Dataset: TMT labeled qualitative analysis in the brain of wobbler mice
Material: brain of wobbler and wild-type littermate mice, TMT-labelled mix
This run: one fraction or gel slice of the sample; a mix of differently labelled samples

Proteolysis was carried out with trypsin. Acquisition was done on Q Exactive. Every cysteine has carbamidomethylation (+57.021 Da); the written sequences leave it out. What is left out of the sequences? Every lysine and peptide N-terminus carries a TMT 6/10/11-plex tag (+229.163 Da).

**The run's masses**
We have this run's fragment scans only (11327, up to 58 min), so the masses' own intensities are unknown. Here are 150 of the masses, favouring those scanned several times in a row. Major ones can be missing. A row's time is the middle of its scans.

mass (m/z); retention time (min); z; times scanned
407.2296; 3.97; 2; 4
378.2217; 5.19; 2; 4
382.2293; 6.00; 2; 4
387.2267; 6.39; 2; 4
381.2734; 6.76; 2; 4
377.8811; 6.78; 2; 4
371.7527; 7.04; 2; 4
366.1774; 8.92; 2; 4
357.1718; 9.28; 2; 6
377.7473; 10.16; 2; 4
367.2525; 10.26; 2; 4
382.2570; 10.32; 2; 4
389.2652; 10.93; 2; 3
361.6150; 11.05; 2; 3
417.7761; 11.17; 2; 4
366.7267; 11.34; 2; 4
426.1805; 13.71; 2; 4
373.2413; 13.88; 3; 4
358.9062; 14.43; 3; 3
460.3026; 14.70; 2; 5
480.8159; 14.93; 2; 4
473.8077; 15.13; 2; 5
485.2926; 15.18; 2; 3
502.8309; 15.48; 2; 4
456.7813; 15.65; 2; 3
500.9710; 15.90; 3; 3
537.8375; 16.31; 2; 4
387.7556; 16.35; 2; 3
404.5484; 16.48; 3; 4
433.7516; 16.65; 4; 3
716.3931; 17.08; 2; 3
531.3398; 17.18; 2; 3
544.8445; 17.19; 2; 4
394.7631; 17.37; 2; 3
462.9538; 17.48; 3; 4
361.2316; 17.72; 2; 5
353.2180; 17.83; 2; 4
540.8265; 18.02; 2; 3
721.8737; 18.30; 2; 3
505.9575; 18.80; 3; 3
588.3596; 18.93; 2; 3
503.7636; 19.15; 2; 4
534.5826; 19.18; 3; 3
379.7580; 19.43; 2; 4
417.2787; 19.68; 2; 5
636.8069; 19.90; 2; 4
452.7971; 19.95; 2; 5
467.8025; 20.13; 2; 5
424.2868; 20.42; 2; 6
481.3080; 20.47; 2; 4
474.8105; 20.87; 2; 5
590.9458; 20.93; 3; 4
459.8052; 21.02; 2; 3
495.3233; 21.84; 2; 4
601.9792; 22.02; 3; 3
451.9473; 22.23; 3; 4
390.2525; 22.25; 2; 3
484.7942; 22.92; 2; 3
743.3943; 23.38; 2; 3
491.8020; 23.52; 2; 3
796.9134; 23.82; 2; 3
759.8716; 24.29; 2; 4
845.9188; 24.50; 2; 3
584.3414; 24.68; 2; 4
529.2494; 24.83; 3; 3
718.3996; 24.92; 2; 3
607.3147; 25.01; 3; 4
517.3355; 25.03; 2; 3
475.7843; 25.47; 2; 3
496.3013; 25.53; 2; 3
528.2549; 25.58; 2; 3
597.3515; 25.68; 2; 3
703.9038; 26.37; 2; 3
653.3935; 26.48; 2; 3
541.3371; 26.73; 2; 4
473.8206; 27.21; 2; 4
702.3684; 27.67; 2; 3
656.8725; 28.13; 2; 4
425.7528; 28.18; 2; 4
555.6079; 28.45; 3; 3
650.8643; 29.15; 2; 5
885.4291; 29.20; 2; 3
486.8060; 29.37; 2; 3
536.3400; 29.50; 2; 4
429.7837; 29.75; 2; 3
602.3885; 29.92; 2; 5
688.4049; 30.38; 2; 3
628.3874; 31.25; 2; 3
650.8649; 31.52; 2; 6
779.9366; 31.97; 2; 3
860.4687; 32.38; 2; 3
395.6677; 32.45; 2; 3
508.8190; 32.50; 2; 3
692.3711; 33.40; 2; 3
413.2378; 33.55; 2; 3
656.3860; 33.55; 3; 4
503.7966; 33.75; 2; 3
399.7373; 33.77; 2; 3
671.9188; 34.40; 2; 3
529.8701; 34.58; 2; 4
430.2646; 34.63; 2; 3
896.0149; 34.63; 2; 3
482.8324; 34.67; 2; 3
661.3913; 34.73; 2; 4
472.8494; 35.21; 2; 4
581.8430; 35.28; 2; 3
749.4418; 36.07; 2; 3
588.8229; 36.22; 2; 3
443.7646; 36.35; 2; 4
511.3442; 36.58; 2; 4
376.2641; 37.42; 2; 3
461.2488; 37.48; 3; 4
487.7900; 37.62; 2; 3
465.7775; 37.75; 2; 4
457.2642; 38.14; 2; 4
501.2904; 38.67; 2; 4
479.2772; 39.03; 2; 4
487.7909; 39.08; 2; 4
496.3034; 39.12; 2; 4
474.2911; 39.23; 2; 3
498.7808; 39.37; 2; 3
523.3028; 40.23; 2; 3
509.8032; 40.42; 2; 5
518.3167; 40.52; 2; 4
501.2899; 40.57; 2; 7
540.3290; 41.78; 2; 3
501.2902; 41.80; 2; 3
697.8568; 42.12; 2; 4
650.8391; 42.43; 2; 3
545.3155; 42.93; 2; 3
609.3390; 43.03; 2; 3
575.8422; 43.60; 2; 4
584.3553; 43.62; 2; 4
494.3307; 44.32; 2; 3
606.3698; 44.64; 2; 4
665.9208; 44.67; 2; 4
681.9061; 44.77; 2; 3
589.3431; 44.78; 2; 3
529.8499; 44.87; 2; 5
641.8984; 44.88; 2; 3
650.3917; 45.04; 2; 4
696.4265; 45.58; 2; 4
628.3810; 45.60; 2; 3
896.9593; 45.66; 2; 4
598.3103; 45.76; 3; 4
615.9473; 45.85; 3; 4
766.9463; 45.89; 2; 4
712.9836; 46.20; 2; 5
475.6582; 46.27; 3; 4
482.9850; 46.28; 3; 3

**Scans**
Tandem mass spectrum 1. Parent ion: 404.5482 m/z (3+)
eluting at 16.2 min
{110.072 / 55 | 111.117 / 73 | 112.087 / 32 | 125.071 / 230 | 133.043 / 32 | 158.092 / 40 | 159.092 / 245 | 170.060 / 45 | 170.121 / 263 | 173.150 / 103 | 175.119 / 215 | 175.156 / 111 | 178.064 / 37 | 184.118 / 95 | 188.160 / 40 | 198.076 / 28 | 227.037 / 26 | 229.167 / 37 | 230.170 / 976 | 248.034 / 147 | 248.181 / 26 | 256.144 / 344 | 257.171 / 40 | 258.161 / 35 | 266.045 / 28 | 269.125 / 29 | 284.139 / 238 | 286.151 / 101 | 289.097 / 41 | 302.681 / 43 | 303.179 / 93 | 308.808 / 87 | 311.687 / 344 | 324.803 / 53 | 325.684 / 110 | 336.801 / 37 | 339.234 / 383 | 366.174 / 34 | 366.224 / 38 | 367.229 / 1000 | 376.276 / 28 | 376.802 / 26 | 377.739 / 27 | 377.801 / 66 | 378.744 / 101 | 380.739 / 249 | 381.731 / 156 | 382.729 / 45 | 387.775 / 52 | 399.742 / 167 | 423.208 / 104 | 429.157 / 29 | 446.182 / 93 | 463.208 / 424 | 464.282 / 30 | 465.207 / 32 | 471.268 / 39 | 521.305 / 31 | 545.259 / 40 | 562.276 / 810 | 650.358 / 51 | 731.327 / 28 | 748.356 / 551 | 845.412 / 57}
Peak identities:
  110.07 immonium H
  112.09 immonium R-NH3
  133.04 immonium C(cam)
  158.09 y1-NH3
  159.09 immonium W
  175.12 y1
  184.12 b1++
  230.17 whole tag
  256.14 internal-PW-CO
  284.14 internal-PW
  286.15 y2-NH3
  289.10 internal-CQ
  303.18 y2
  325.68 b3++
  339.23 a1
  367.23 b1
  423.21 y6++
  446.18 y3-NH3
  463.21 y3
  464.28 b2
  562.28 y4
  650.36 b3
  731.33 y5-NH3
  748.36 y5
  845.41 y6
Best hit: HPWVCQR
Match probability: 0.99
Protein: Calcium/calmodulin-dependent protein kinase type II subunit beta (Camk2b, P28652) (or a close relative)

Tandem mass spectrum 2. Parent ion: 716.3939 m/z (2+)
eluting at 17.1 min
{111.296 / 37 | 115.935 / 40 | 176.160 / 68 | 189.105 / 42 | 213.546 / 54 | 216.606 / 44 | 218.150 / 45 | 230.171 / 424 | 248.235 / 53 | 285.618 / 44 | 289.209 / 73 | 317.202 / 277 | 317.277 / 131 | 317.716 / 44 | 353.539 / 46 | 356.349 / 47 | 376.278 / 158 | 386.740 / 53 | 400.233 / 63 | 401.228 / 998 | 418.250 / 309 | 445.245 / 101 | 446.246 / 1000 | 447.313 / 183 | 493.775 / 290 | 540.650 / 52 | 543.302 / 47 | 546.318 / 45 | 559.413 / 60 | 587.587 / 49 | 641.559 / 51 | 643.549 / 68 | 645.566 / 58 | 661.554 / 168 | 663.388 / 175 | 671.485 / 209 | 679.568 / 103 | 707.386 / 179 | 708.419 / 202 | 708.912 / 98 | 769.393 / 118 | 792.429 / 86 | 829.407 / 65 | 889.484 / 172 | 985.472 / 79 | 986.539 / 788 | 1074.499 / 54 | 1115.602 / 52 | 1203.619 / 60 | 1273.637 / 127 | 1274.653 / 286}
Peak identities:
  230.17 whole tag
  289.21 a1
  317.20 b1
  376.28 y1
  418.25 a2
  445.25 y6++
  446.25 b2
  447.31 y2
  493.78 y7++
  543.30 b3
  663.39 y4
  707.39 prec-H2O++
  769.39 b5
  792.43 y5
  889.48 y6
  985.47 b7
  986.54 y7
Best hit: SEPPESEAK
Match probability: 0.99
Protein: Neural cell adhesion molecule 1 (Ncam1, P13595)

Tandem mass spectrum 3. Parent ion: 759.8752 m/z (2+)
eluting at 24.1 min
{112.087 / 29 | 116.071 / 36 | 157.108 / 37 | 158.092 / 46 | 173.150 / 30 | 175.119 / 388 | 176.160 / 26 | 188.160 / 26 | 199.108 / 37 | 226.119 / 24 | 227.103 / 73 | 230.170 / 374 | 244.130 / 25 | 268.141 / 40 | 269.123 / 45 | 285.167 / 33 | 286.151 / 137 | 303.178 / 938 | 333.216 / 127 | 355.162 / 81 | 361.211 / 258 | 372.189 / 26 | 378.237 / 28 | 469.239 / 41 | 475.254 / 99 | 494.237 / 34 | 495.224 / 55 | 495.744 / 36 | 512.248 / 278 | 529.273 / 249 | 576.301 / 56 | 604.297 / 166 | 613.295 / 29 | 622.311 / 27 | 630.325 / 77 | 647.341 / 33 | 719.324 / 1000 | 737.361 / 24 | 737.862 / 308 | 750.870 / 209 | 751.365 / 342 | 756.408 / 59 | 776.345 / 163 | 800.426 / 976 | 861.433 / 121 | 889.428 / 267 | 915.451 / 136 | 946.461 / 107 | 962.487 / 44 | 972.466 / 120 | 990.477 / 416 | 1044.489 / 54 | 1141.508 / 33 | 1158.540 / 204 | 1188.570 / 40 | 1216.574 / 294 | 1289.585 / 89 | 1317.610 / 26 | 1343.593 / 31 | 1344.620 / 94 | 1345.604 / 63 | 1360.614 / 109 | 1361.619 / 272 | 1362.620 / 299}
Peak identities:
  112.09 immonium R-NH3
  157.11 y1-H2O
  158.09 y1-NH3
  175.12 y1
  199.11 internal-TP
  227.10 internal-PE
  230.17 whole tag
  285.17 y2-H2O
  286.15 y2-NH3
  303.18 y2
  333.22 a1
  355.16 internal-PEQ
  361.21 b1
  475.25 b2
  512.25 y4-NH3
  529.27 y4
  576.30 a3
  604.30 b3
  613.30 y5-NH3
  630.33 y5
  719.32 b4
  750.87 prec-H2O++
  751.37 prec-NH3++
  776.35 b5
  800.43 y7
  861.43 a6
  889.43 b6
  915.45 y8
  962.49 a7
  972.47 b7-H2O
  990.48 b7
  1044.49 y9
  1141.51 y10-NH3
  1158.54 y10
  1188.57 a9
  1216.57 b9
  1344.62 b10
Best hit: MNEDGLTPEQR
Match probability: 0.99
Protein: Visinin-like protein 1 (Vsnl1, P62761)

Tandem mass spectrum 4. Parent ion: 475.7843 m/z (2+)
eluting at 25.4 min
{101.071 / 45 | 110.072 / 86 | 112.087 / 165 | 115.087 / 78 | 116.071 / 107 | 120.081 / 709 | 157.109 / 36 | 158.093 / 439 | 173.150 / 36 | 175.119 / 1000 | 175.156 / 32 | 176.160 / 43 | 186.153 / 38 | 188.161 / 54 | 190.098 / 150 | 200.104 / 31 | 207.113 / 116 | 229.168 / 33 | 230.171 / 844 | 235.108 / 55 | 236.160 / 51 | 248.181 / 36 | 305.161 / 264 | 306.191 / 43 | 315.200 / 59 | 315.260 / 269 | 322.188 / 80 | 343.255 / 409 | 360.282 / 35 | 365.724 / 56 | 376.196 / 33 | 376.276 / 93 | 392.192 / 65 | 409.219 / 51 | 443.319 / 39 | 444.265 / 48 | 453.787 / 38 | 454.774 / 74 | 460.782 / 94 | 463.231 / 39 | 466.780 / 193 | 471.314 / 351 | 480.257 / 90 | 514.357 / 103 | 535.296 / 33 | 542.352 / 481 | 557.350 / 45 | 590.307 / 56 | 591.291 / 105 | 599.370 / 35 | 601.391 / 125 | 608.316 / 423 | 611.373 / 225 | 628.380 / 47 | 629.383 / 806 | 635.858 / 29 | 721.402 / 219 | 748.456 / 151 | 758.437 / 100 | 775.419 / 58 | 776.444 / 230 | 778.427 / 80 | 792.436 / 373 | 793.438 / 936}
Peak identities:
  112.09 immonium R-NH3
  120.08 immonium F
  157.11 y1-H2O
  158.09 y1-NH3
  175.12 y1
  207.11 internal-SF-CO
  230.17 whole tag
  235.11 internal-SF
  305.16 y2-NH3
  322.19 y2
  392.19 y3-NH3
  409.22 y3
  443.32 a3
  463.23 y4-NH3
  466.78 prec-H2O++
  471.31 b3
  480.26 y4
  514.36 a4
  542.35 b4
  601.39 a5
  611.37 b5-H2O
  629.38 b5
  748.46 a6
  758.44 b6-H2O
  776.44 b6
Best hit: AGLASFR
Match probability: 0.85
Other contenders: none of these (confidence 0.15)
Protein: Obscurin (Obscn, A2AAJ9)

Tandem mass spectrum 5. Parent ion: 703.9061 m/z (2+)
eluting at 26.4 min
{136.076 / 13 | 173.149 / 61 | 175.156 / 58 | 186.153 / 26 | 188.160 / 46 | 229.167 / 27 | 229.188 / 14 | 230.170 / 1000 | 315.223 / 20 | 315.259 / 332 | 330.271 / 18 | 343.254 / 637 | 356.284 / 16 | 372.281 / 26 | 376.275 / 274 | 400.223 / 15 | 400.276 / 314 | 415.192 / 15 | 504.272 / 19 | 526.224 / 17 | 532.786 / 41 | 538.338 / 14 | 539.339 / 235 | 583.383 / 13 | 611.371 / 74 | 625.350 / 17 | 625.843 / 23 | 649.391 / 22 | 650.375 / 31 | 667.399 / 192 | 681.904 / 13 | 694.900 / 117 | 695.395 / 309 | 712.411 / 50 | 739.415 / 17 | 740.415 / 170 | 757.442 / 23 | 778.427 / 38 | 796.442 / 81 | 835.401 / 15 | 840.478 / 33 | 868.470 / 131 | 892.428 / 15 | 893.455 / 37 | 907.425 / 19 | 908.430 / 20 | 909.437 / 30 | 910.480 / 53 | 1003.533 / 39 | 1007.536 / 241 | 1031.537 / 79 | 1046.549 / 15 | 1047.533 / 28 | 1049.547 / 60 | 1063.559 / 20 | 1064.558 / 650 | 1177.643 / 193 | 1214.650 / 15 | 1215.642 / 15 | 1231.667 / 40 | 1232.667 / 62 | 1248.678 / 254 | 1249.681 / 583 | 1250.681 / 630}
Peak identities:
  136.08 immonium Y
  230.17 whole tag
  315.26 a1
  343.25 b1
  372.28 a2
  376.28 y1
  400.28 b2
  504.27 y6++
  532.79 y7++
  539.34 y2
  611.37 b4
  649.39 y3-H2O
  650.38 y3-NH3
  667.40 y3
  694.90 prec-H2O++
  695.40 prec-NH3++
  740.42 b5
  778.43 y4-H2O
  796.44 y4
  840.48 a6
  868.47 b6
  893.46 y5-NH3
  910.48 y5
  1007.54 y6
  1031.54 b7
  1046.55 y7-H2O
  1047.53 y7-NH3
  1064.56 y7
Best hit: LGPNEQYK
Match probability: 0.99
Protein: Cytochrome c oxidase subunit NDUFA4 (Ndufa4, Q62425)

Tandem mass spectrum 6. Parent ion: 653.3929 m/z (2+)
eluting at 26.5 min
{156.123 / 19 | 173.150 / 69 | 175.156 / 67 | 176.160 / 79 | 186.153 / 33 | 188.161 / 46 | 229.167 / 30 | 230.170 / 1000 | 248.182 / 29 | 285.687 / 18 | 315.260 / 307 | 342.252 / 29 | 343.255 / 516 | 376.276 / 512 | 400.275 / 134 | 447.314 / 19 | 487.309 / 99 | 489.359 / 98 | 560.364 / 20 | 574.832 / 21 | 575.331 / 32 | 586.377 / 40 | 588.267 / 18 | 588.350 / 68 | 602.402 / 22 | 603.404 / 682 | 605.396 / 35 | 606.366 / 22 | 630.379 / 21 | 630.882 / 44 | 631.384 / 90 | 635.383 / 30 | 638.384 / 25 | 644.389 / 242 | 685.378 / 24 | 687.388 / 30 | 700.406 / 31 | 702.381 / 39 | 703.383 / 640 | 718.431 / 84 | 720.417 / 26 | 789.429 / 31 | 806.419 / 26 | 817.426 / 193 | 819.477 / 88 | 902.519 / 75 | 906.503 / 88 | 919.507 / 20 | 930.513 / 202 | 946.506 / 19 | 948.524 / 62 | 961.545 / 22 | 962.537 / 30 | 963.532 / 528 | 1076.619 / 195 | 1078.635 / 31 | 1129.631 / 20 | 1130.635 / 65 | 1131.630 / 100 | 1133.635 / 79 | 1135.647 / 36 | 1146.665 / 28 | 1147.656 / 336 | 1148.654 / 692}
Peak identities:
  230.17 whole tag
  315.26 a1
  343.26 b1
  376.28 y1
  400.28 b2
  487.31 b3
  489.36 y2
  586.38 y3-NH3
  603.40 y3
  644.39 prec-H2O++
  685.38 b5-H2O
  703.38 b5
  718.43 y4
  789.43 a6
  817.43 b6
  819.48 y5
  902.52 a7
  906.50 y6
  930.51 b7
  946.51 y7-NH3
  963.53 y7
Best hit: IGSTDNIK
Match probability: 0.99
Protein: Microtubule-associated protein 2 (Map2, P20357)

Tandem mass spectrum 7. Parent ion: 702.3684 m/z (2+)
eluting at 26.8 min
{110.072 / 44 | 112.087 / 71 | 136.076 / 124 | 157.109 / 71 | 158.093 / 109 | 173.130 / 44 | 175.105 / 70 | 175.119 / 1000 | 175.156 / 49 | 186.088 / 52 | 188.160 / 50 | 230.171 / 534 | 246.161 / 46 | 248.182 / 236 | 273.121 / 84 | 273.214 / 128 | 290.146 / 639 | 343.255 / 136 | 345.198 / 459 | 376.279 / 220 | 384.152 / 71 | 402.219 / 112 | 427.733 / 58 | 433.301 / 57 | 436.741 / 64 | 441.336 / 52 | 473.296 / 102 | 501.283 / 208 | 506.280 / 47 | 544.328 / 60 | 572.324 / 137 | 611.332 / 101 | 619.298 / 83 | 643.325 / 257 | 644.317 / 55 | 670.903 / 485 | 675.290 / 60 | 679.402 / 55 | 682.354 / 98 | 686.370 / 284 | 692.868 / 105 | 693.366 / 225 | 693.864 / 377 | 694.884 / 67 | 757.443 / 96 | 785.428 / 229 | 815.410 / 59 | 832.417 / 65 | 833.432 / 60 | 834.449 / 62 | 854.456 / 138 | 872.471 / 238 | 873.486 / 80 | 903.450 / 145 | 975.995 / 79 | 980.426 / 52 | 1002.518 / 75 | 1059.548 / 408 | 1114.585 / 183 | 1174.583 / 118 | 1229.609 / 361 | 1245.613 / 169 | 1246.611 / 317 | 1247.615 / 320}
Peak identities:
  112.09 immonium R-NH3
  157.11 y1-H2O
  158.09 y1-NH3
  175.12 y1
  186.09 internal-AN
  230.17 whole tag
  273.12 y2-NH3
  290.15 y2
  345.20 b1
  402.22 b2
  473.30 a3
  501.28 b3
  544.33 a4
  572.32 b4
  619.30 y5
  686.37 b5
  693.37 prec-H2O++
  693.86 prec-NH3++
  757.44 a6
  785.43 b6
  832.42 y7
  854.46 b7-H2O
  872.47 b7
  903.45 y8
  1002.52 y9
  1059.55 y10
  1114.59 b9
  1229.61 b10
Best hit: DGVANVSIEDR
Match probability: 0.99
Protein: Superoxide dismutase [Cu-Zn] (Sod1, P08228)

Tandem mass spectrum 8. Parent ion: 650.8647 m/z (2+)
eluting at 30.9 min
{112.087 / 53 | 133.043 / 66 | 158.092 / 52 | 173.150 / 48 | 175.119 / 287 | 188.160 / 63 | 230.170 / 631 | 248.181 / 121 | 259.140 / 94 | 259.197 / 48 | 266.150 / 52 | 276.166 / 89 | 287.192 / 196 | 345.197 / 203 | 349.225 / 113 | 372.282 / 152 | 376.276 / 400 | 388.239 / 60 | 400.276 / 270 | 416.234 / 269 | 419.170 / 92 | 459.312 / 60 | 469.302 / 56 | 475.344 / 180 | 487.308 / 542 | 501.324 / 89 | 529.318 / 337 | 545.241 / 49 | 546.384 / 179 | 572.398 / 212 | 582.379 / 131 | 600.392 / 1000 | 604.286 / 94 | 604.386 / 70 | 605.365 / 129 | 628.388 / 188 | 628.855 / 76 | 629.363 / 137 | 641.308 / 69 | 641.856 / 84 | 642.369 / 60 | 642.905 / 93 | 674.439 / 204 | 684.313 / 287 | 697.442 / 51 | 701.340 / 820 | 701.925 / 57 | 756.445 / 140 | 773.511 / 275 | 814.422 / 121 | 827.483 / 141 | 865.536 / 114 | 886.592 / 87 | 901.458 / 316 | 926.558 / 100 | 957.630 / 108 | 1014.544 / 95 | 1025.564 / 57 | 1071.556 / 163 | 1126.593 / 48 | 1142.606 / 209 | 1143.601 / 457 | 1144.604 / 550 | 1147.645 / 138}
Peak identities:
  112.09 immonium R-NH3
  133.04 immonium C(cam)
  158.09 y1-NH3
  175.12 y1
  230.17 whole tag
  259.14 y2-NH3
  259.20 a1
  266.15 internal-PPA
  276.17 y2
  287.19 b1
  372.28 a2
  400.28 b2
  419.17 y3-NH3
  459.31 a3
  469.30 b3-H2O
  487.31 b3
  572.40 a4
  582.38 b4-H2O
  600.39 b4
  604.29 y5
  641.86 prec-H2O++
  684.31 y6-NH3
  697.44 b5
  701.34 y6
  814.42 y7
  865.54 b7
  901.46 y8
  1014.54 y9
  1025.56 b8
Best hit: GLSLPPACTR
Match probability: 0.99
Protein: Creatine kinase U-type, mitochondrial (Ckmt1, P30275)
Likely interfering peptide: DAIVQAVK (2+, m/z 651.41): y1 376.28, b2 416.23, y2 475.34, b3 529.32, y3 546.38, b4 628.39, y4 674.44, b5 756.45, y5 773.51, b6 827.48, y6 886.59, y7 957.63

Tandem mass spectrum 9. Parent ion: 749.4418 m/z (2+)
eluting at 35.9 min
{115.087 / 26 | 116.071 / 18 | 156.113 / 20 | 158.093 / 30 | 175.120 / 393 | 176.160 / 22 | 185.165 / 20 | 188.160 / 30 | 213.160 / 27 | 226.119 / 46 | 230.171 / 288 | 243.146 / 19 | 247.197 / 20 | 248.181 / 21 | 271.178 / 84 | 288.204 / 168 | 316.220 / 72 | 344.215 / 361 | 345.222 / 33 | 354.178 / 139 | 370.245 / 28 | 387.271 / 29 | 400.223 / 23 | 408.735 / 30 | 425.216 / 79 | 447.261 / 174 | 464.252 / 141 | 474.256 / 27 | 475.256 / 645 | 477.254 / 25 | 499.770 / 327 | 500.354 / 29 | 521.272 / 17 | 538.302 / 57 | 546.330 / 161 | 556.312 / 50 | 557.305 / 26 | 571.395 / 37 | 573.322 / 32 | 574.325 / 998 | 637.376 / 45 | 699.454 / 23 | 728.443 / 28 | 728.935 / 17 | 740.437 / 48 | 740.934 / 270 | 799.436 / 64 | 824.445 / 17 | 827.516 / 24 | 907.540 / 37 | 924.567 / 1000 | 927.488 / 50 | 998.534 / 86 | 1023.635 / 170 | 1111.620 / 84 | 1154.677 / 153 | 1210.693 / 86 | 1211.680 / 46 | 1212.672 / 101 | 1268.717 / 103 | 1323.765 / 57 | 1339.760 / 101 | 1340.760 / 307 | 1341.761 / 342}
Peak identities:
  158.09 y1-NH3
  175.12 y1
  185.17 internal-LV-CO
  213.16 internal-LV
  226.12 internal-PQ
  230.17 whole tag
  271.18 y2-NH3
  288.20 y2
  316.22 a1
  344.22 b1
  354.18 internal-PQQ
  370.25 y3-NH3
  387.27 y3
  425.22 internal-PQQA
  447.26 a2
  475.26 b2
  500.35 y4
  538.30 internal-PQQAL
  546.33 a3
  556.31 b3-H2O
  571.40 y5
  574.33 b3
  699.45 y6
  740.44 prec-H2O++
  740.93 prec-NH3++
  799.44 b5
  827.52 y7
  907.54 y8-NH3
  924.57 y8
  927.49 b6
  998.53 b7
  1023.64 y9
  1111.62 b8
  1154.68 y10
  1210.69 b9
  1323.77 b10
Best hit: NMVPQQALVIR
Match probability: 0.99
Protein: Sodium/potassium-transporting ATPase subunit alpha-3 (Atp1a3, Q6PIC6) (or a close relative)

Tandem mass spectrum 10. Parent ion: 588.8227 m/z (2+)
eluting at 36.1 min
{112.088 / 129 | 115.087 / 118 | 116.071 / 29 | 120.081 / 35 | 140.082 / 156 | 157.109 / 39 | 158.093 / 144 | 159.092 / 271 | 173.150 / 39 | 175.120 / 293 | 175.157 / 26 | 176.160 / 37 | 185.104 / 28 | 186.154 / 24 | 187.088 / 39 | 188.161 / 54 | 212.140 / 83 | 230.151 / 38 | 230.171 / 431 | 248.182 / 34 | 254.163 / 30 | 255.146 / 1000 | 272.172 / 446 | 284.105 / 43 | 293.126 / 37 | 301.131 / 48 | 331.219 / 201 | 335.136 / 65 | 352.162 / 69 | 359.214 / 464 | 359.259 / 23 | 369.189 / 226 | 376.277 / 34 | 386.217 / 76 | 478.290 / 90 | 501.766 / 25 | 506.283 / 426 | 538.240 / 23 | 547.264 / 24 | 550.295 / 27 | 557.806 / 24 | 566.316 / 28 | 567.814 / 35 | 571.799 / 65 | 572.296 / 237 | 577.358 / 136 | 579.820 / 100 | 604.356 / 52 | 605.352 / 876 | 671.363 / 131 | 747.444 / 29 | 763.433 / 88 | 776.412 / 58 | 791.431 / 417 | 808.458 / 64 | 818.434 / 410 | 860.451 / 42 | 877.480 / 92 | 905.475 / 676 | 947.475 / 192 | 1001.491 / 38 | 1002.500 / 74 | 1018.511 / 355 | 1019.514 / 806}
Peak identities:
  112.09 immonium R-NH3
  120.08 immonium F
  157.11 y1-H2O
  158.09 y1-NH3
  159.09 immonium W
  175.12 y1
  230.17 whole tag
  254.16 y2-H2O
  255.15 y2-NH3
  272.17 y2
  301.13 internal-WN
  331.22 a1
  359.21 b1
  369.19 y3-NH3
  386.22 y3
  478.29 a2
  506.28 b2
  572.30 y4
  577.36 a3
  579.82 prec-H2O++
  605.35 b3
  671.36 y5
  763.43 a4
  791.43 b4
  818.43 y6
  877.48 a5
  905.48 b5
Best hit: EFVWNPR
Match probability: 0.99
Protein: Sodium/potassium-transporting ATPase subunit beta-2 (Atp1b2, P14231)

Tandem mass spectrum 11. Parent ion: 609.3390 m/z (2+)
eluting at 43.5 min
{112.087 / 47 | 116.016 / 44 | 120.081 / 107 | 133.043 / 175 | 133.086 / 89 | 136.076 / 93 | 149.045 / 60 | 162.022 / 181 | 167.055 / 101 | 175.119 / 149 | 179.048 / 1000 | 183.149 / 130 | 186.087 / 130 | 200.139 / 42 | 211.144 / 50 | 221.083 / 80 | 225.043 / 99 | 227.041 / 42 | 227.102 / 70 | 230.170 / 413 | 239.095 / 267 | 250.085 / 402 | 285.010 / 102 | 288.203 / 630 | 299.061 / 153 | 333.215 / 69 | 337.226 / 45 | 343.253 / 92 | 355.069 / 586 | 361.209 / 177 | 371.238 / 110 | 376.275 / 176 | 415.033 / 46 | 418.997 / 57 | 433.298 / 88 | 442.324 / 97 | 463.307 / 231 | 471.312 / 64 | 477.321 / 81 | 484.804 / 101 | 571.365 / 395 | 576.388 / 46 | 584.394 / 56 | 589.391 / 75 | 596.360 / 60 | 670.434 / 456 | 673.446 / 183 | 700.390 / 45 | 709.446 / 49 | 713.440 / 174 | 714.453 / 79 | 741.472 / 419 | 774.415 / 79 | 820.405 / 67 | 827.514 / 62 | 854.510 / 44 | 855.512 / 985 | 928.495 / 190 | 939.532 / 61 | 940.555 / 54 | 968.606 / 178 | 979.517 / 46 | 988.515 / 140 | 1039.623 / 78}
Peak identities:
  133.04 immonium C(cam)
  179.05 y1
  230.17 whole tag
  250.09 y2
  343.25 b1
  442.32 b2
  571.37 b3
  670.43 b4
  741.47 b5
  827.51 a6
  855.51 b6
  968.61 b7
Best hit: LVEVANLAC
Match probability: 0.99
Protein: Catenin alpha-2 (Ctnna2, Q61301) (or a close relative)

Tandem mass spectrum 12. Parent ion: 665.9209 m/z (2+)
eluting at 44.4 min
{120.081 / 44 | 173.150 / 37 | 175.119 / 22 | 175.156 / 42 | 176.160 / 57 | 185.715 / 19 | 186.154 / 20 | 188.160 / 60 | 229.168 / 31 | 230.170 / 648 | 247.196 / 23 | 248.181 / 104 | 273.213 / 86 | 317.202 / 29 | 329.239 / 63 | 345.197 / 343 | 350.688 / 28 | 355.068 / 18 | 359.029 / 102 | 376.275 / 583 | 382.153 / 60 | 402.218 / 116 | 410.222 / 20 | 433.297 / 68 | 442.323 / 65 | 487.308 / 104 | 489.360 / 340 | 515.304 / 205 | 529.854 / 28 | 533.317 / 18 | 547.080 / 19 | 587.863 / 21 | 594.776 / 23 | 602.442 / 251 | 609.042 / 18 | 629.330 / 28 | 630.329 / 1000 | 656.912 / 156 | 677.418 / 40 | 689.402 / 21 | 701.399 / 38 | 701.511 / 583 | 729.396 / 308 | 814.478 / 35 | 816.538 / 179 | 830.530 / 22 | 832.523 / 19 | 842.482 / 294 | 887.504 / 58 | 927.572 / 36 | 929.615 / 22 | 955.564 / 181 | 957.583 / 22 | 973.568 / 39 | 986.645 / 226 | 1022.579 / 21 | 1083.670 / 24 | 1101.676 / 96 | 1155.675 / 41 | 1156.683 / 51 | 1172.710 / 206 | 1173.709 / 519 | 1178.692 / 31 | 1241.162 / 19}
Peak identities:
  230.17 whole tag
  317.20 a1
  345.20 b1
  376.28 y1
  402.22 b2
  487.31 a3
  489.36 y2
  515.30 b3
  602.44 y3
  630.33 b4
  656.91 prec-H2O++
  701.40 a5
  701.51 y4
  729.40 b5
  816.54 y5
  842.48 b6
  927.57 a7
  929.62 y6
  955.56 b7
  986.65 y7
Best hit: N(+0.98)GLDVLLK
Match probability: 0.99
Protein: Mitochondrial 2-oxoglutarate/malate carrier protein (Slc25a11, Q9CR62)

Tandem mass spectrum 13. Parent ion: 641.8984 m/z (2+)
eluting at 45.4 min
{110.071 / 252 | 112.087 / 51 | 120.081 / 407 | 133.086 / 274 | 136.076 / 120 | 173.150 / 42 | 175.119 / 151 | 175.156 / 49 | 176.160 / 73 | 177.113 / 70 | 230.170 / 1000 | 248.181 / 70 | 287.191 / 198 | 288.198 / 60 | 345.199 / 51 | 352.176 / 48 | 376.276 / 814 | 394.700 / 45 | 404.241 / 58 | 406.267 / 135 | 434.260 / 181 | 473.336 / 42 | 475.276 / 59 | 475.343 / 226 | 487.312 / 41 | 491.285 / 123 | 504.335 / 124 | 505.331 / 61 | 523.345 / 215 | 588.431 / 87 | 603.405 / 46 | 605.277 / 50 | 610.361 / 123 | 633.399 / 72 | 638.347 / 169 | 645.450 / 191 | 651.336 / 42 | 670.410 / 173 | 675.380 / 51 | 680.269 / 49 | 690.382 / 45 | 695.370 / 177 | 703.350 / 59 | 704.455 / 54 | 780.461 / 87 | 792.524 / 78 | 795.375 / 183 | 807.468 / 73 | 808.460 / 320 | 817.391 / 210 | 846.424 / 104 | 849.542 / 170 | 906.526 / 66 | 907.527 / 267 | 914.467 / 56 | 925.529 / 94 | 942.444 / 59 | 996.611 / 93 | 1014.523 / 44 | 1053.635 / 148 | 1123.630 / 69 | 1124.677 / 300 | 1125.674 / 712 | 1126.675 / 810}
Peak identities:
  120.08 immonium F
  230.17 whole tag
  287.19 b1
  376.28 y1
  406.27 a2
  434.26 b2
  475.34 y2
  491.29 b3
  588.43 y3
  638.35 b4
  645.45 y4
  695.37 b5
  780.46 a6
  792.52 y5
  808.46 b6
  849.54 y6
  907.53 b7
  996.61 y7
Best hit: GFGFGLVK
Match probability: 0.99
Protein: Non-selective voltage-gated ion channel VDAC2 (Vdac2, Q60930)

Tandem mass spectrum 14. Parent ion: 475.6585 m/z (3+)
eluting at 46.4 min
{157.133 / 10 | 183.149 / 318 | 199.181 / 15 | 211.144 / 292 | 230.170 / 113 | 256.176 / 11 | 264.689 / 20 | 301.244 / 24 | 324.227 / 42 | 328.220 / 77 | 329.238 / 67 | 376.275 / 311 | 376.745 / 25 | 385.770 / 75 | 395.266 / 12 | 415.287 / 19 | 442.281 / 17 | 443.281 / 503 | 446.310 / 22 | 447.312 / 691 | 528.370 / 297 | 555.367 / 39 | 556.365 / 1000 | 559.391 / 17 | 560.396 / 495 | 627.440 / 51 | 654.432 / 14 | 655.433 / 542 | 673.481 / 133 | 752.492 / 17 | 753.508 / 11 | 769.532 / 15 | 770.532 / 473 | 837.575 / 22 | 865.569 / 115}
Peak identities:
  183.15 internal-PL-CO
  211.14 internal-PL
  230.17 whole tag
  301.24 a1
  324.23 internal-PLI
  329.24 b1
  376.28 y1
  385.77 y5++
  395.27 internal-PLIA
  415.29 a2
  443.28 b2
  447.31 y2
  528.37 a3
  556.37 b3
  560.40 y3
  627.44 a4
  655.43 b4
  673.48 y4
  752.49 b5
  753.51 y5-NH3
  770.53 y5
  837.58 a6
  865.57 b6
Best hit: VNIVPLIAK
Match probability: 0.55
Other contenders: VNIVPILAK (confidence 0.45)
Mass alone cannot separate the I and L versions.
Protein: Septin-5 (Septin5, Q9Z2Q6) (or a close relative)

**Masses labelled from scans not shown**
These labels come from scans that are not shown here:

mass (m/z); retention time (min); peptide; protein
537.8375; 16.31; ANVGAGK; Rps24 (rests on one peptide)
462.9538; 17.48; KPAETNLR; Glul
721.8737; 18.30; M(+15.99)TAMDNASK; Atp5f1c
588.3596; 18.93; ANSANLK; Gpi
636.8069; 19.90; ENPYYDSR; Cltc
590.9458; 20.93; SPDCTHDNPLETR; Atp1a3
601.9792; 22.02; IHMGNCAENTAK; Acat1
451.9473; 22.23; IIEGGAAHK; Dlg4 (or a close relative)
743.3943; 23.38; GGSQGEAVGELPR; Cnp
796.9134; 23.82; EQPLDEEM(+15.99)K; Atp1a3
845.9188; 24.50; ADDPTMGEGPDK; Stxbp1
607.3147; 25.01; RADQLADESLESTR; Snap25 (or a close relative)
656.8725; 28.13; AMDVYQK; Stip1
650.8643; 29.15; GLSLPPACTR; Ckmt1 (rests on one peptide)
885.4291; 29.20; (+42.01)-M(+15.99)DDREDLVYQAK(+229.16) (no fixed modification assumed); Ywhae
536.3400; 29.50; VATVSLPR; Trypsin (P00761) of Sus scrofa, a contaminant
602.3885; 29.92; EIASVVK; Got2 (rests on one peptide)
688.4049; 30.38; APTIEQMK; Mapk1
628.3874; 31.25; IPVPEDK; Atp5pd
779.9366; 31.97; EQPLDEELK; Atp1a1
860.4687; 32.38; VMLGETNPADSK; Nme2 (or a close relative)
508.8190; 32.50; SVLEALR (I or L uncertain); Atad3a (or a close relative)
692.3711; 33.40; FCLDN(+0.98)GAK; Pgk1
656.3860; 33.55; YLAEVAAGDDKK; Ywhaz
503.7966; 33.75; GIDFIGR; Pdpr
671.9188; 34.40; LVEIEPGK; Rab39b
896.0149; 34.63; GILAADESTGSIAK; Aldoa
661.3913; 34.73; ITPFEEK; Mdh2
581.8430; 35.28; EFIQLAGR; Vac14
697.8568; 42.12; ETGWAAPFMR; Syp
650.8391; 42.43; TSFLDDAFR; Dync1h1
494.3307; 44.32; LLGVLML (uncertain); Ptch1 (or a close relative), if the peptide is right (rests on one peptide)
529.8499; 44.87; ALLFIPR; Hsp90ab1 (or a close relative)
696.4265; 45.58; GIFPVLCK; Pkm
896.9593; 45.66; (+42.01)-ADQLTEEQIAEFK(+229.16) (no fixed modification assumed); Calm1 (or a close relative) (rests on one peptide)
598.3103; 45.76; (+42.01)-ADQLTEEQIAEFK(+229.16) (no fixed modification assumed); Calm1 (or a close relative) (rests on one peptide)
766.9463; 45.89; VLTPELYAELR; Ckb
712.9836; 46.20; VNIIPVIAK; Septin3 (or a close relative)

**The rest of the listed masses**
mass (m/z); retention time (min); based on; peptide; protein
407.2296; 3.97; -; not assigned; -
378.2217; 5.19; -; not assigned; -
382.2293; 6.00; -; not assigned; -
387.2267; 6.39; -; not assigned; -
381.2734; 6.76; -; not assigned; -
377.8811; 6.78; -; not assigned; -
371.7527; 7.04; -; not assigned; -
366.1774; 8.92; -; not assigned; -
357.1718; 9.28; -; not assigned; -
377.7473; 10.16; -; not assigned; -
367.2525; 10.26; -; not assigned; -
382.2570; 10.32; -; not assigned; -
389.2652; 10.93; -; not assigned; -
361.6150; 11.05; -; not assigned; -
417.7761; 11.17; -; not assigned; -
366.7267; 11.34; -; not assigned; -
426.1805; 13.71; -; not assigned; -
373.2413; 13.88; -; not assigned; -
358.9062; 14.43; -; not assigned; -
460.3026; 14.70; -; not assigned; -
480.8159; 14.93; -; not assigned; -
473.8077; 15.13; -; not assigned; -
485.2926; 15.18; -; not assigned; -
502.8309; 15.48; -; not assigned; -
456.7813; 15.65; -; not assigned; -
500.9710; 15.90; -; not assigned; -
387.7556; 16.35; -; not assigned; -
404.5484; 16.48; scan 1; HPWVCQR; Camk2b (or a close relative)
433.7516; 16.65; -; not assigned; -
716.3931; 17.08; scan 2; SEPPESEAK; Ncam1
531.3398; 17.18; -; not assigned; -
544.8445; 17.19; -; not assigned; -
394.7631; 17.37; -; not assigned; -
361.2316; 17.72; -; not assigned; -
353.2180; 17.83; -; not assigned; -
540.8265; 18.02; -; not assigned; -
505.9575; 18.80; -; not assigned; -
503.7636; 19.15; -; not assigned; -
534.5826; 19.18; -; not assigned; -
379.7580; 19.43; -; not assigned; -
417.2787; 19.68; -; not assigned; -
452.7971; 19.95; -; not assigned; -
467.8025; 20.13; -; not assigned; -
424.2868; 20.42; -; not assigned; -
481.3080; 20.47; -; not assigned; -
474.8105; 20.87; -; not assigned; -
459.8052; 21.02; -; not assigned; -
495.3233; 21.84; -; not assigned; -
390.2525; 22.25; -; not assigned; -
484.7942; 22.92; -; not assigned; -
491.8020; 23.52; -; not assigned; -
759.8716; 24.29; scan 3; MNEDGLTPEQR; Vsnl1
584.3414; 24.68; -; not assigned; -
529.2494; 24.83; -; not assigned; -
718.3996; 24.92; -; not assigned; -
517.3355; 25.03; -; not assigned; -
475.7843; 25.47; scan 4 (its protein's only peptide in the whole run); AGLASFR; Obscn (rests on one peptide)
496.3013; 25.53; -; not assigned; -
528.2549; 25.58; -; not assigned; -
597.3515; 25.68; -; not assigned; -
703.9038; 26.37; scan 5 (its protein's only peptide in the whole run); LGPNEQYK; Ndufa4 (rests on one peptide)
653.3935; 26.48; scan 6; IGSTDNIK; Map2
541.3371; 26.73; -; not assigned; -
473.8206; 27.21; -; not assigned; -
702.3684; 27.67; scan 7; DGVANVSIEDR; Sod1
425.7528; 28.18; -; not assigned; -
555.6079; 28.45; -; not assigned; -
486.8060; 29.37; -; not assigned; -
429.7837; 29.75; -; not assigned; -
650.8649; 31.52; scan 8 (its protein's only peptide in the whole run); GLSLPPACTR; Ckmt1 (rests on one peptide)
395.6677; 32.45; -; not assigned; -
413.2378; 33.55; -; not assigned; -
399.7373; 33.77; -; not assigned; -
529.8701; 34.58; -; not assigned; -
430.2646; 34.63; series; likely an ethoxylated polymer, one of a series with steps of C2H4O; -
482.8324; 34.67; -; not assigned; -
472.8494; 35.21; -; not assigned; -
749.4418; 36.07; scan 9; NMVPQQALVIR; Atp1a3 (or a close relative)
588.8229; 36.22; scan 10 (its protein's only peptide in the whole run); EFVWNPR; Atp1b2 (rests on one peptide)
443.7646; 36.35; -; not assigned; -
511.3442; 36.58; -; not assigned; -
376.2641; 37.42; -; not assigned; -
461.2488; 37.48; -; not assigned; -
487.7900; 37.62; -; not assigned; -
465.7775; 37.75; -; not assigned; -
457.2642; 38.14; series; likely an ethoxylated polymer, one of a series with steps of C2H4O; -
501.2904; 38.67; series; likely an ethoxylated polymer, one of a series with steps of C2H4O; -
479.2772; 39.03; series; likely an ethoxylated polymer, one of a series with steps of C2H4O; -
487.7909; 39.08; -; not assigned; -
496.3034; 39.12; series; likely an ethoxylated polymer, one of a series with steps of C2H4O; -
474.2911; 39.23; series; likely an ethoxylated polymer, one of a series with steps of C2H4O; -
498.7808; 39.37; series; likely an ethoxylated polymer, one of a series with steps of C2H4O; -
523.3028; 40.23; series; likely an ethoxylated polymer, one of a series with steps of C2H4O; -
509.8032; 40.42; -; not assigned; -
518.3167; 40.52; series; likely an ethoxylated polymer, one of a series with steps of C2H4O; -
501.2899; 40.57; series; likely an ethoxylated polymer, one of a series with steps of C2H4O; -
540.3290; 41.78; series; likely an ethoxylated polymer, one of a series with steps of C2H4O; -
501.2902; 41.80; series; likely an ethoxylated polymer, one of a series with steps of C2H4O; -
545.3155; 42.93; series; likely an ethoxylated polymer, one of a series with steps of C2H4O; -
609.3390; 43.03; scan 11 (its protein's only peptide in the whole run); LVEVANLAC; Ctnna2 (or a close relative) (rests on one peptide)
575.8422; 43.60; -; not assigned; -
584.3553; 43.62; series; likely an ethoxylated polymer, one of a series with steps of C2H4O; -
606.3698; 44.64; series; likely an ethoxylated polymer, one of a series with steps of C2H4O; -
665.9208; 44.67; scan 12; N(+0.98)GLDVLLK; Slc25a11
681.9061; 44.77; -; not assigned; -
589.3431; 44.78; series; likely an ethoxylated polymer, one of a series with steps of C2H4O; -
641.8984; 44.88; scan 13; GFGFGLVK; Vdac2
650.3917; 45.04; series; likely an ethoxylated polymer, one of a series with steps of C2H4O; -
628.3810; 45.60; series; likely an ethoxylated polymer, one of a series with steps of C2H4O; -
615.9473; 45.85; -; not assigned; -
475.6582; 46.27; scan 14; VNIVPLIAK (I or L uncertain); Septin5 (or a close relative)
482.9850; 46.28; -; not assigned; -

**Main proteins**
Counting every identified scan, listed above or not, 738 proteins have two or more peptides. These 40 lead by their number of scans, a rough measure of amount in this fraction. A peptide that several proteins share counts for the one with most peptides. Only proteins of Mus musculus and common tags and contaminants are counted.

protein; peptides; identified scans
Isoform 4 of Myelin basic protein (Mbp, P04370-4) (or a close relative); 5; 59
Sodium/potassium-transporting ATPase subunit alpha-3 (Atp1a3, Q6PIC6); 20; 49
Creatine kinase B-type (Ckb, Q04447); 8; 34
Spectrin alpha chain, non-erythrocytic 1 (Sptan1, P16546); 18; 29
Glyceraldehyde-3-phosphate dehydrogenase (Gapdh, P16858); 6; 27
Cytoplasmic dynein 1 heavy chain 1 (Dync1h1, Q9JHU4); 18; 24
Clathrin heavy chain 1 (Cltc, Q68FD5); 14; 24
Pyruvate kinase PKM (Pkm, P52480); 10; 24
AP-2 complex subunit alpha-1 (Ap2a1, P17426); 11; 23
Heat shock cognate 71 kDa protein (Hspa8, P63017); 10; 22
ATP synthase F(1) complex catalytic subunit beta, mitochondrial (Atp5f1b, P56480); 6; 20
Plectin (Plec, Q9QXS1); 14; 19
Beta-globin (Hbb-bs, A8DUK4); 6; 19
Calcium/calmodulin-dependent protein kinase type II subunit beta (Camk2b, P28652); 10; 18
Fructose-bisphosphate aldolase A (Aldoa, P05064); 7; 18
Hexokinase-1 (Hk1, P17710); 9; 17
Spectrin beta chain, non-erythrocytic 1 (Sptbn1, Q62261); 8; 16
Beta-galactosidase (lacZ, P00722, Escherichia coli); 8; 16
14-3-3 protein epsilon (Ywhae, P62259); 2; 16
Tubulin alpha-1A chain (Tuba1a, P68369) (or a close relative); 15; 15
Actin, cytoplasmic 2 (Actg1, P63260) (or a close relative); 9; 15
AP-2 complex subunit beta (Ap2b1, Q9DBG3); 7; 15
14-3-3 protein zeta/delta (Ywhaz, P63101); 6; 15
Neurofilament medium polypeptide (Nefm, P08553); 9; 14
Microtubule-associated protein 2 (Map2, P20357); 9; 14
ATP synthase F(1) complex subunit alpha, mitochondrial (Atp5f1a, Q03265); 7; 14
Plasma membrane calcium-transporting ATPase 1 (Atp2b1, G5E829); 7; 13
Syntaxin-binding protein 1 (Stxbp1, O08599); 6; 13
NADH-ubiquinone oxidoreductase 75 kDa subunit, mitochondrial (Ndufs1, Q91VD9); 6; 13
Heat shock protein HSP 90-beta (Hsp90ab1, P11499); 6; 13
L-lactate dehydrogenase B chain (Ldhb, P16125); 2; 13
ATP synthase F(1) complex subunit gamma, mitochondrial (Atp5f1c, Q91VR2); 2; 13
Talin-2 (Tln2, Q71LX4); 10; 12
Spectrin beta chain (Sptbn2, Q68FG2); 9; 12
Superoxide dismutase [Cu-Zn] (Sod1, P08228); 3; 12
Tubulin beta-4B chain (Tubb4b, P68372) (or a close relative); 10; 11
Fatty acid synthase (Fasn, P19096); 9; 11
Dynamin-1 (Dnm1, P39053); 7; 11
Microtubule-associated protein 1A (Map1a, Q9QYR6); 7; 11
ADP/ATP translocase 1 (Slc25a4, P48962); 9; 10